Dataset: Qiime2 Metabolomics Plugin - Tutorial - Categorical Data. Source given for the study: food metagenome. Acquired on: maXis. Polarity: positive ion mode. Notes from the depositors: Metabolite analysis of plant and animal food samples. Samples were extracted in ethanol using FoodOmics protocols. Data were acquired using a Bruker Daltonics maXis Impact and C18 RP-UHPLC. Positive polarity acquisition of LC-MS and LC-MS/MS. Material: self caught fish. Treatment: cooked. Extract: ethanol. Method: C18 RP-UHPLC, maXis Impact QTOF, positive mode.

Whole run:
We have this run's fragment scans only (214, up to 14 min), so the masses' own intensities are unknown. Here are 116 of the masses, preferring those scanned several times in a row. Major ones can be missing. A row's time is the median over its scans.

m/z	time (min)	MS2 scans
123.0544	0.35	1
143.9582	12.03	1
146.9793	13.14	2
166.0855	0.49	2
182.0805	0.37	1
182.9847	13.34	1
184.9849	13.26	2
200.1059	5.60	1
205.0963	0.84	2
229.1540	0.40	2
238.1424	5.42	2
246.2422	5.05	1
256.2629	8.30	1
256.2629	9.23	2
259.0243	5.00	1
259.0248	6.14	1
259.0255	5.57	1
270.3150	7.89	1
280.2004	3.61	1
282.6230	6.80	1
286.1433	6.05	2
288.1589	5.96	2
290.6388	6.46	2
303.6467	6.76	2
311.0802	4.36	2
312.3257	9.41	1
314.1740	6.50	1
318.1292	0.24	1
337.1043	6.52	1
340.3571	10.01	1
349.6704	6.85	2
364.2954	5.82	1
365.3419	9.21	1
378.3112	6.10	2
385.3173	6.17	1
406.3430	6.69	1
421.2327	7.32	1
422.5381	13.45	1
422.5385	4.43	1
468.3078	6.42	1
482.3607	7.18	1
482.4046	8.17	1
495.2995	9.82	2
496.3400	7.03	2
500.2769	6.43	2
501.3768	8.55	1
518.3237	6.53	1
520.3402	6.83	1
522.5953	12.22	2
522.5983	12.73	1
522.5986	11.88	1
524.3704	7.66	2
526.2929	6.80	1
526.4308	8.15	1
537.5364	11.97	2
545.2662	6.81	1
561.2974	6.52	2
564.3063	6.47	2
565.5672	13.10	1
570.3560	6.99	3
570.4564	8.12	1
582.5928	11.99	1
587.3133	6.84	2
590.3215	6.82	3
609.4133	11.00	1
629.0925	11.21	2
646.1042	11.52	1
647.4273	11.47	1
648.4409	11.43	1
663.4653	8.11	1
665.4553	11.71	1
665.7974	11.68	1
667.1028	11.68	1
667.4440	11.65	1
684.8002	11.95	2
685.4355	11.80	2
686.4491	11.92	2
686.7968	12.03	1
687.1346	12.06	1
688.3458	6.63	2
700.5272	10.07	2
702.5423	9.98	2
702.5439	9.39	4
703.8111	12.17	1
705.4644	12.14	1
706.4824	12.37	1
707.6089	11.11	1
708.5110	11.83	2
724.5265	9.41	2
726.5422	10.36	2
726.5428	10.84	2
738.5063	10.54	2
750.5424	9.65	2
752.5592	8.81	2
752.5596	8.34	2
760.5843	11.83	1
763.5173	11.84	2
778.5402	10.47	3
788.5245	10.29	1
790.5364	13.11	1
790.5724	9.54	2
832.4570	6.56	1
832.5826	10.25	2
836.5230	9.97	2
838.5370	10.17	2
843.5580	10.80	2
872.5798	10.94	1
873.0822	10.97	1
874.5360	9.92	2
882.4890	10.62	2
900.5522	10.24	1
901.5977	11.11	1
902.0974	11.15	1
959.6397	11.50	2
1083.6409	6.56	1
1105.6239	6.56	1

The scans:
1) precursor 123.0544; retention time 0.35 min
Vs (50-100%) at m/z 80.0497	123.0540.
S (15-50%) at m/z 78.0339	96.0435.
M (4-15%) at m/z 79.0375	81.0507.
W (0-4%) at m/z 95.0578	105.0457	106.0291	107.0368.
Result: Best structure, with high confidence: Nicotinamide, NC(=O)c1cccnc1 (C6H6N2O, [M+H]+). (p = 0.95). Class: Pyridines and derivatives.
Possible structures for C6H6N2O [M+H]+ (probability): Nicotinamide, NC(=O)c1cccnc1, p=0.95 | none of these, p=0.05
Assigned peaks: 78.0339: C5H4N+ (CH3NO lost) | 80.0497: C5H6N+ (HNCO lost) | 96.0435: C5H6NO+ (HCN lost) | 123.0540: C6H7N2O+ (precursor)

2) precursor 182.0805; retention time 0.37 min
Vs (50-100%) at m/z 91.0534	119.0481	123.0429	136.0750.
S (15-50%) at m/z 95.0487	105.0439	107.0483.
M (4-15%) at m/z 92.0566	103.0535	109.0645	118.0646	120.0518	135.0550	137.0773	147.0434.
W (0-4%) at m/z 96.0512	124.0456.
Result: Neutral formula C9H11NO3 ([M+H]+); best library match Tyrosine, SMILES NC(Cc1ccc(O)cc1)C(=O)O. Compound class: Organic acids and derivatives > Carboxylic acids and derivatives.
Assigned peaks: 91.0534: C7H7+ benzyl/tropylium | 95.0487: C6H7O+ (C3H5NO2 lost) | 103.0535: C8H7+ (CH5NO3 lost) | 107.0483: C7H7O+ hydroxybenzyl | 109.0645: C7H9O+ (C2H3NO2 lost) | 118.0646: C8H8N+ (CH2O2 + H2O lost) | 119.0481: C8H7O+ (CH5NO2 lost) | 123.0429: C7H7O2+ (C2H5NO lost) | 136.0750: C8H10NO+ tyrosine immonium | 147.0434: C9H7O2+ (H2O + NH3 lost)

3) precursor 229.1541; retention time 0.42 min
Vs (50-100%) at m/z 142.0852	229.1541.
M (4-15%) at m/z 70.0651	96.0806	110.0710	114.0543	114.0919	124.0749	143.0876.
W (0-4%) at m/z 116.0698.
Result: [M]+ of C11H21N2O3; best candidate, uncertain: Tmap, CC(C(=O)N1CCCC1C(=O)[O-])[N+](C)(C)C. (p = 0.69).
Possible structures (probability): Tmap, CC(C(=O)N1CCCC1C(=O)[O-])[N+](C)(C)C as [M]+, p=0.69 | C[N+](C)(C)CCC(=O)N1CCCC1C(=O)O as [M]+ (in silico), p=0.03 | none of these, p=0.28
Assigned peaks: 70.0651: C4H8N+ | 96.0806: C6H10N+ | 114.0543: C5H8NO2+ | 114.0919: C6H12NO+ | 124.0749: C7H10NO+ | 142.0852: C7H12NO2+ (C4H9NO lost) | 229.1541: C11H21N2O3+ (precursor)

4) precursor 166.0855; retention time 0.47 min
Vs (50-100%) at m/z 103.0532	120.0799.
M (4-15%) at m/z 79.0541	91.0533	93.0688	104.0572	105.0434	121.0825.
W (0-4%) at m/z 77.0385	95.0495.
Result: Level 2: Phenylalanine | C9H11NO2 | [M+H]+ | NC(Cc1ccccc1)C(=O)O. (Organic acids and derivatives / Carboxylic acids and derivatives).
Assigned peaks: 79.0541: C6H7+ (C3H5NO2 lost) | 91.0533: C7H7+ benzyl/tropylium | 93.0688: C7H9+ (C2H3NO2 lost) | 95.0495: C6H7O+ (C3H5NO lost) | 103.0532: C8H7+ (CH5NO2 lost) | 120.0799: C8H10N+ phenylalanine immonium

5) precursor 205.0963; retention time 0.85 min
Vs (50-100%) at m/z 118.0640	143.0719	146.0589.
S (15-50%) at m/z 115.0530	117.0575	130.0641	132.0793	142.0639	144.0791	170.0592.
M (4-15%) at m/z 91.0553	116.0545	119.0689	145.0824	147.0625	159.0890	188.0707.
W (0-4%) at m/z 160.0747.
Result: [M+H]+, C11H12N2O2, O=C(O)C(N)Cc1c[nH]c2ccccc12, Tryptophan [level 2]. Compound class: Indoles and derivatives.
Assigned peaks: 115.0530: C9H7+ (C2H6N2O2 lost) | 118.0640: C8H8N+ (C3H5NO2 lost) | 130.0641: C9H8N+ indolylmethyl (quinolinium) | 132.0793: C9H10N+ (C2H3NO2 lost) | 142.0639: C10H8N+ (CH5NO2 lost) | 144.0791: C10H10N+ (CH3NO2 lost) | 146.0589: C9H8NO+ (C2H5NO lost) | 170.0592: C11H8NO+ (H2O + NH3 lost) | 188.0707: C11H10NO2+ (NH3 lost)

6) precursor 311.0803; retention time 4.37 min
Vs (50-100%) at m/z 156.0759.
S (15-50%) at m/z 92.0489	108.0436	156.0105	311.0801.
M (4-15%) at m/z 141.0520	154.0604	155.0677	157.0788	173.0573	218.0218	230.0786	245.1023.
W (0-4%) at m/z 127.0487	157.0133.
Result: [M+H]+ of C12H14N4O4S, probably Sulfadimethoxine, COc1cc(NS(=O)(=O)c2ccc(N)cc2)nc(OC)n1. (p = 0.79). Class: Benzene and substituted derivatives.
Possible structures for C12H14N4O4S [M+H]+ (probability): Sulfadimethoxine, COc1cc(NS(=O)(=O)c2ccc(N)cc2)nc(OC)n1, p=0.79 | sulphamoprine, COc1cc(OC)nc(NS(=O)(=O)c2ccc(N)cc2)n1, p=0.09 | Sulfadoxine, COc1ncnc(NS(=O)(=O)c2ccc(N)cc2)c1OC, p=0.05 | none of these, p=0.07
Assigned peaks: 92.0489: C6H6N+ | 108.0436: C6H6NO+ | 154.0604: C6H8N3O2+ | 156.0105: C6H6NO2S+ | 156.0759: C6H10N3O2+ | 218.0218: C6H8N3O4S+ (C6H7N lost) | 245.1023: C12H13N4O2+ (H2O2S lost) | 311.0801: C12H15N4O4S+ (precursor)

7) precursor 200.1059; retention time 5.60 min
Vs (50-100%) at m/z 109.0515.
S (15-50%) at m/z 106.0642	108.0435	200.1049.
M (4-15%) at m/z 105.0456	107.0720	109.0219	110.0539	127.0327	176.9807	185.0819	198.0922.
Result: Tentatively 3-(4-methylanilino)phenol, Cc1ccc(Nc2cccc(O)c2)cc1 or a related isomer (C13H13NO, [M+H]+). (p = 0.50). Class: Benzene and substituted derivatives.
Assigned peaks: 106.0642: C7H8N+ (C6H6O lost) | 108.0435: C6H6NO+ (C7H8 lost) | 200.1049: C13H14NO+ (precursor)

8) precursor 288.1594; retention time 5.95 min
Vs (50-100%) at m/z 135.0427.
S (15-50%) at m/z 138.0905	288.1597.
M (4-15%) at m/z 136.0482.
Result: Putatively Piperanine (C17H21NO3, [M+H]+): O=C(C=CCCc1ccc2c(c1)OCO2)N1CCCCC1. Class: Benzodioxoles.
Assigned peaks: 135.0427: C8H7O2+ methylenedioxybenzyl or methoxybenzoyl | 138.0905: C8H12NO+ | 288.1597: C17H22NO3+ (precursor)

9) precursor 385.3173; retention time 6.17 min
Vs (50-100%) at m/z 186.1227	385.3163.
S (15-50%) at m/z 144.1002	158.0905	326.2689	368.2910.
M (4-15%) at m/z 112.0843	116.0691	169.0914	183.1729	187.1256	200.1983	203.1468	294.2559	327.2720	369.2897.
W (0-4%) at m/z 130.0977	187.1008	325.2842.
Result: [M+H]+ of C20H40N4O3; probably Ethyl lauroyl arginate, CCCCCCCCCCCC(=O)NC(CCCN=C(N)N)C(=O)OCC or a near isomer. (p = 0.79). Class: Carboxylic acids and derivatives.
Assigned peaks: 116.0691: C5H10NO2+ | 130.0977: C5H12N3O+ | 144.1002: C7H14NO2+ | 158.0905: C6H12N3O2+ | 183.1729: C12H23O+ | 186.1227: C8H16N3O2+ | 325.2842: C19H37N2O2+ (CH4N2O lost) | 326.2689: C19H36NO3+ (CH5N3 lost) | 368.2910: C20H38N3O3+ (NH3 lost) | 385.3163: C20H41N4O3+ (precursor)

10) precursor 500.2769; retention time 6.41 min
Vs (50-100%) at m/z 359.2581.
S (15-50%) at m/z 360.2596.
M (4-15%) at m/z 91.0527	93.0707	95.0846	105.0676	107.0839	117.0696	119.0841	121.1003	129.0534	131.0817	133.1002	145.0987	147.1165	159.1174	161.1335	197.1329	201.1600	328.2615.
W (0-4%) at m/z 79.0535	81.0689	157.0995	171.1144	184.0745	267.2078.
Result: LPE 20:5, C25H42NO7P, [M+H]+; lysophosphatidylethanolamine by its class-specific fragments.
Assigned peaks: 91.0527: C7H7+ | 95.0846: C7H11+ | 107.0839: C8H11+ | 117.0696: C9H9+ | 119.0841: C9H11+ | 121.1003: C9H13+ | 129.0534: C6H9O3+ | 133.1002: C10H13+ | 147.1165: C11H15+ | 197.1329: C15H17+ | 328.2615: C22H34NO+ | 359.2581: C23H35O3+

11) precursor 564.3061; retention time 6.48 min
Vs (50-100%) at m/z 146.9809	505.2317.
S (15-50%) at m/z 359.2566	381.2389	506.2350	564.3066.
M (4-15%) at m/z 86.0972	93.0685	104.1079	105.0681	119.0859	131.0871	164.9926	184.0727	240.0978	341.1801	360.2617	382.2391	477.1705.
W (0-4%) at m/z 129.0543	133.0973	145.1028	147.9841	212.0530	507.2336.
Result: Likely the lipid LPC 20:5 (C28H48NO7P, [M+Na]+). (p = 0.83).
Assigned peaks: 86.0972: C5H12N+ | 93.0685: C7H9+ | 119.0859: C9H11+ | 146.9809: C2H5NaO4P+ | 359.2566: C23H35O3+ | 505.2317: C25H39NaO7P+ (C3H9N lost) | 564.3066: C28H48NNaO7P+ (precursor)

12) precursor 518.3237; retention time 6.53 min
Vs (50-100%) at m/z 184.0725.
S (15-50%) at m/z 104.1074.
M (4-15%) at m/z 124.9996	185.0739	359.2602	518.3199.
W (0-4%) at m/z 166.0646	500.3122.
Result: Level 3: LPC 18:3 | C26H48NO7P | [M+H]+.
Assigned peaks: 104.1074: C5H14NO+ | 124.9996: C2H6O4P+ | 518.3199: C26H49NO7P+ (precursor)

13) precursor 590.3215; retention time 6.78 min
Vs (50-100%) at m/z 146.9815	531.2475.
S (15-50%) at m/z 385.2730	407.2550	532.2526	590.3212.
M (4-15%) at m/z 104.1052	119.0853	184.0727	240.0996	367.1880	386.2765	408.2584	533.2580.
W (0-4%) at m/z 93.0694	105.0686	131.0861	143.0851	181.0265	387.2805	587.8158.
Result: Tentatively the lipid LPC 22:6 (C30H50NO7P, [M+Na]+). (p = 0.67).
Assigned peaks: 104.1052: C5H14NO+ | 119.0853: C9H11+ | 146.9815: C2H5NaO4P+ | 385.2730: C25H37O3+ | 531.2475: C27H41NaO7P+ (C3H9N lost) | 590.3212: C30H50NNaO7P+ (precursor)

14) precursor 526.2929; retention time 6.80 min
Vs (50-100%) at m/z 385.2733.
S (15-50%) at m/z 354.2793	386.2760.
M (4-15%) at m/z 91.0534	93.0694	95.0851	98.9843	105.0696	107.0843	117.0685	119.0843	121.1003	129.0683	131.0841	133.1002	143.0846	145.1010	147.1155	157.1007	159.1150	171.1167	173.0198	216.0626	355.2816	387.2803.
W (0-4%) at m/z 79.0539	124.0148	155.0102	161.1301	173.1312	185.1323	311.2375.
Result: lysophosphatidylethanolamine; LPE 22:6; C27H44NO7P; [M+H]+.
Assigned peaks: 91.0534: C7H7+ | 93.0694: C7H9+ | 95.0851: C7H11+ | 98.9843: H4O4P+ | 105.0696: C8H9+ | 107.0843: C8H11+ | 117.0685: C9H9+ | 119.0843: C9H11+ | 121.1003: C9H13+ | 129.0683: C10H9+ | 131.0841: C10H11+ | 133.1002: C10H13+ | 143.0846: C11H11+ | 145.1010: C11H13+ | 147.1155: C11H15+ | 157.1007: C12H13+ | 159.1150: C12H15+ | 171.1167: C13H15+ | 173.0198: C3H10O6P+ | 354.2793: C24H36NO+ | 385.2733: C25H37O3+

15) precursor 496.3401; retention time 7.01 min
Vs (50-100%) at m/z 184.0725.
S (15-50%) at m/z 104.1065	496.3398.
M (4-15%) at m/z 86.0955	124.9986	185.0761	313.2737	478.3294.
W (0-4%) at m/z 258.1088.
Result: Fragments are those of a lysophosphatidylcholine. Mass fits LPC 16:0, C24H50NO7P, as [M+H]+.
Assigned peaks: 86.0955: C5H12N+ | 104.1065: C5H14NO+ | 124.9986: C2H6O4P+ | 313.2737: C19H37O3+ | 478.3294: C24H49NO6P+ (H2O lost) | 496.3398: C24H51NO7P+ (precursor)

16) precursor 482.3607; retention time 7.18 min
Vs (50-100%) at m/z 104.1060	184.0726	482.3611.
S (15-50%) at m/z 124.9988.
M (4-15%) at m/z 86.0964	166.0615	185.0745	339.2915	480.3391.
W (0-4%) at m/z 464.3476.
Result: Likely the lipid LPC O-16:0 (C24H52NO6P, [M+H]+). (p = 0.75).
Assigned peaks: 86.0964: C5H12N+ | 104.1060: C5H14NO+ | 124.9988: C2H6O4P+ | 166.0615: C5H13NO3P+ | 482.3611: C24H53NO6P+ (precursor)

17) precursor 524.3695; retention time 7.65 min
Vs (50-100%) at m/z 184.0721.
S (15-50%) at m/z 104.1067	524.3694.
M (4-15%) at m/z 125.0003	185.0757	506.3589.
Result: [M+H]+ of LPC 18:0, C26H54NO7P (rule-based lipid annotation).
Assigned peaks: 104.1067: C5H14NO+ | 125.0003: C2H6O4P+ | 506.3589: C26H53NO6P+ (H2O lost) | 524.3694: C26H55NO7P+ (precursor)

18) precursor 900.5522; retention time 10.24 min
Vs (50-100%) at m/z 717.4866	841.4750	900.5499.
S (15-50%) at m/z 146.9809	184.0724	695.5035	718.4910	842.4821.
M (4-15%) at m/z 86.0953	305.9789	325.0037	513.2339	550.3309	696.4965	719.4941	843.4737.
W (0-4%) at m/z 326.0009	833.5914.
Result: Likely the lipid PC 44:12 (C52H80NO8P, [M+Na]+). (p = 0.85).
Assigned peaks: 86.0953: C5H12N+ | 146.9809: C2H5NaO4P+ | 841.4750: C49H71NaO8P+ (C3H9N lost) | 900.5499: C52H80NNaO8P+ (precursor)

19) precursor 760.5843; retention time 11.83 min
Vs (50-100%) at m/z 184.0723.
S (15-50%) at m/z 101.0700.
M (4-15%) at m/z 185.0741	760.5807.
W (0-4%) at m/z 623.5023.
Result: [M+H]+ of PC 34:1, C42H82NO8P (rule-based lipid annotation).

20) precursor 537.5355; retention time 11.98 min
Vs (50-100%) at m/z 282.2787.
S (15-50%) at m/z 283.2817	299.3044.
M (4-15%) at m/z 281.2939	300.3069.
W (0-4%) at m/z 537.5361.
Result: Tentatively N-[2-(hexadecanoylamino)ethyl]hexadecanamide, CCCCCCCCCCCCCCCC(=O)NCCNC(=O)CCCCCCCCCCCCCCC or a related isomer (C34H68N2O2, [M+H]+). (p = 0.68). Class: Fatty Acyls.
Assigned peaks: 281.2939: C18H37N2+ | 282.2787: C18H36NO+ | 299.3044: C18H39N2O+ | 537.5361: C34H69N2O2+ (precursor)

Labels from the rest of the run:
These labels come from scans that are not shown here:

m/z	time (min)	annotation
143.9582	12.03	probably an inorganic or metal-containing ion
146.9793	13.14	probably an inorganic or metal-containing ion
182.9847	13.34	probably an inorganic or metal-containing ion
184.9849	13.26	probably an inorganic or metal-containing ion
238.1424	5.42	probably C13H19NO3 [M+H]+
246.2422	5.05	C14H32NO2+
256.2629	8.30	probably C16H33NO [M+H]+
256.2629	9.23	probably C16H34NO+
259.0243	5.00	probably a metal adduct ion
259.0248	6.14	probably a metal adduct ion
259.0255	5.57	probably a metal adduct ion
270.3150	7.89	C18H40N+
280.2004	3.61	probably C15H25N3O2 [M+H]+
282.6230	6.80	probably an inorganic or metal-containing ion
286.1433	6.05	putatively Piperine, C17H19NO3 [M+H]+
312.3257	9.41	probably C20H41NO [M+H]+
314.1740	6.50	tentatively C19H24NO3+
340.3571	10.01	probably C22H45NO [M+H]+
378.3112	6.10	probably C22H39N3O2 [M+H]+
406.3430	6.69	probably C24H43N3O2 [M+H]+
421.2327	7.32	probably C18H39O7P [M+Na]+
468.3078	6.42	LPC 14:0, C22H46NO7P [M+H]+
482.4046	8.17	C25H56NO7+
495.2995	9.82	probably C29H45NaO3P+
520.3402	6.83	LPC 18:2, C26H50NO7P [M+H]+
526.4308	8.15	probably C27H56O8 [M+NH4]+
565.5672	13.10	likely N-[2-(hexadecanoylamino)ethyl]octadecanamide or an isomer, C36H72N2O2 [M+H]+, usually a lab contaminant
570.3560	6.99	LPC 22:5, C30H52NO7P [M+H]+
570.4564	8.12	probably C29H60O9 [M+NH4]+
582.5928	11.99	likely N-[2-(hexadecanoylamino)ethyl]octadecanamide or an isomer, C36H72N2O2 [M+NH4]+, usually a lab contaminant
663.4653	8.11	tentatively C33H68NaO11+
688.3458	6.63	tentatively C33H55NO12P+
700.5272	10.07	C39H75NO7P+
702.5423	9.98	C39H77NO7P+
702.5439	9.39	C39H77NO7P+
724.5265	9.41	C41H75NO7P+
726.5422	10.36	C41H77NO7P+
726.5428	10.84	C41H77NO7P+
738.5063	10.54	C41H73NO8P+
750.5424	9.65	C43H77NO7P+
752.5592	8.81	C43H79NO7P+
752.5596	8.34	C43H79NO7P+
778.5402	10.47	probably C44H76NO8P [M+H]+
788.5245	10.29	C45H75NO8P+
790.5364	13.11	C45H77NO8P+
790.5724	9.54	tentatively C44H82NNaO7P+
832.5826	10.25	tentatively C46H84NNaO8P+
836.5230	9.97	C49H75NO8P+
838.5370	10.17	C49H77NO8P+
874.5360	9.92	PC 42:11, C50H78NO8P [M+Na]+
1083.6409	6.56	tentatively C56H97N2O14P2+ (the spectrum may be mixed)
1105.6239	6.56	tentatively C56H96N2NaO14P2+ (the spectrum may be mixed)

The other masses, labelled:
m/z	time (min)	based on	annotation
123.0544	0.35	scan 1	Nicotinamide, C6H6N2O [M+H]+
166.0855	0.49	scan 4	putatively Phenylalanine, C9H11NO2 [M+H]+
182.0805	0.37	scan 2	putatively Tyrosine, C9H11NO3 [M+H]+
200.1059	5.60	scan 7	tentatively 3-(4-methylanilino)phenol or an isomer, C13H13NO [M+H]+
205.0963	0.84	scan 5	putatively Tryptophan, C11H12N2O2 [M+H]+
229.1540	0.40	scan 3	tentatively Tmap, C11H21N2O3 [M]+
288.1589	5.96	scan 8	putatively Piperanine, C17H21NO3 [M+H]+
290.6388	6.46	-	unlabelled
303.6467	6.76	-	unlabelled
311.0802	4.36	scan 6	likely Sulfadimethoxine, C12H14N4O4S [M+H]+, often an added standard
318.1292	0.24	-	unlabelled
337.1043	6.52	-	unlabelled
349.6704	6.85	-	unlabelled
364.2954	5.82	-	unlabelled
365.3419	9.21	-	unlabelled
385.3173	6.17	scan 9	likely Ethyl lauroyl arginate or an isomer, C20H40N4O3 [M+H]+
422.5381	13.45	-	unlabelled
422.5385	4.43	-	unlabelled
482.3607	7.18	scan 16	likely LPC O-16:0, C24H52NO6P [M+H]+
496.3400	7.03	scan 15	LPC 16:0, C24H50NO7P [M+H]+
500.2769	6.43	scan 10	LPE 20:5, C25H42NO7P [M+H]+
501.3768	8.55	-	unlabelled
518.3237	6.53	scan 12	LPC 18:3, C26H48NO7P [M+H]+
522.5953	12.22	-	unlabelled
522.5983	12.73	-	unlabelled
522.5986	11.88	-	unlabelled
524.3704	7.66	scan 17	LPC 18:0, C26H54NO7P [M+H]+
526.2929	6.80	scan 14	LPE 22:6, C27H44NO7P [M+H]+
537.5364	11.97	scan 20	tentatively N-[2-(hexadecanoylamino)ethyl]hexadecanamide or an isomer, C34H68N2O2 [M+H]+, usually a lab contaminant
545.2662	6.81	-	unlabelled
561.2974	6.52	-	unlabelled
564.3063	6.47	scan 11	likely LPC 20:5, C28H48NO7P [M+Na]+
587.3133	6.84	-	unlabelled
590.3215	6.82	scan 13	tentatively LPC 22:6, C30H50NO7P [M+Na]+
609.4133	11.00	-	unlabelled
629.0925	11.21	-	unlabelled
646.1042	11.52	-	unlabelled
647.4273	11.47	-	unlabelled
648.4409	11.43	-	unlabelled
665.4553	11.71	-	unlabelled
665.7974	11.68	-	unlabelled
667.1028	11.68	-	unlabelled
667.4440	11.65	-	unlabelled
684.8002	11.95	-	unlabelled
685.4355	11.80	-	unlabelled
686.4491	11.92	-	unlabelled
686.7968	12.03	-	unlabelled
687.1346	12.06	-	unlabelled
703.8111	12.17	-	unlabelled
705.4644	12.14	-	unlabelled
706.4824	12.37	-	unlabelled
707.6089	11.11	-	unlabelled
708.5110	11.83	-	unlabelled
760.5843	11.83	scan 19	PC 34:1, C42H82NO8P [M+H]+
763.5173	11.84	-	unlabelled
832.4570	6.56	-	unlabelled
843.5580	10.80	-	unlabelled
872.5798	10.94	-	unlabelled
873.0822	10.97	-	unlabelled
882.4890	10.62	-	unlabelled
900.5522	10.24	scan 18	likely PC 44:12, C52H80NO8P [M+Na]+
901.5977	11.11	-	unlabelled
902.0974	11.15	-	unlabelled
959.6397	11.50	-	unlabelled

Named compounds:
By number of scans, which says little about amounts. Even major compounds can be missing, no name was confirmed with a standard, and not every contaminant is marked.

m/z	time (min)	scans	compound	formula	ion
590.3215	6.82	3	tentatively LPC 22:6	C30H50NO7P	[M+Na]+
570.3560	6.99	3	LPC 22:5	C30H52NO7P	[M+H]+
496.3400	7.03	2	LPC 16:0	C24H50NO7P	[M+H]+
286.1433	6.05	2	putatively Piperine	C17H19NO3	[M+H]+
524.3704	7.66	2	LPC 18:0	C26H54NO7P	[M+H]+
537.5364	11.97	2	tentatively N-[2-(hexadecanoylamino)ethyl]hexadecanamide or an isomer, usually a lab contaminant	C34H68N2O2	[M+H]+
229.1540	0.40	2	tentatively Tmap	C11H21N2O3	[M]+
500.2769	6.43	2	LPE 20:5	C25H42NO7P	[M+H]+
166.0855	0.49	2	putatively Phenylalanine	C9H11NO2	[M+H]+
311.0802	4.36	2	likely Sulfadimethoxine, often an added standard	C12H14N4O4S	[M+H]+
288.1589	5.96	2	putatively Piperanine	C17H21NO3	[M+H]+
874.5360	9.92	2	PC 42:11	C50H78NO8P	[M+Na]+
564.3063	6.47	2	likely LPC 20:5	C28H48NO7P	[M+Na]+
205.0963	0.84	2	putatively Tryptophan	C11H12N2O2	[M+H]+
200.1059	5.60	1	tentatively 3-(4-methylanilino)phenol or an isomer	C13H13NO	[M+H]+
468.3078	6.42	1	LPC 14:0	C22H46NO7P	[M+H]+
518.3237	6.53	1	LPC 18:3	C26H48NO7P	[M+H]+
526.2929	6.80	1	LPE 22:6	C27H44NO7P	[M+H]+
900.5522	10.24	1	likely PC 44:12	C52H80NO8P	[M+Na]+
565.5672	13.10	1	likely N-[2-(hexadecanoylamino)ethyl]octadecanamide or an isomer, usually a lab contaminant	C36H72N2O2	[M+H]+
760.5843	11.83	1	PC 34:1	C42H82NO8P	[M+H]+
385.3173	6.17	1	likely Ethyl lauroyl arginate or an isomer	C20H40N4O3	[M+H]+
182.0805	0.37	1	putatively Tyrosine	C9H11NO3	[M+H]+
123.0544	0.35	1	Nicotinamide	C6H6N2O	[M+H]+
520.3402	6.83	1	LPC 18:2	C26H50NO7P	[M+H]+
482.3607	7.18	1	likely LPC O-16:0	C24H52NO6P	[M+H]+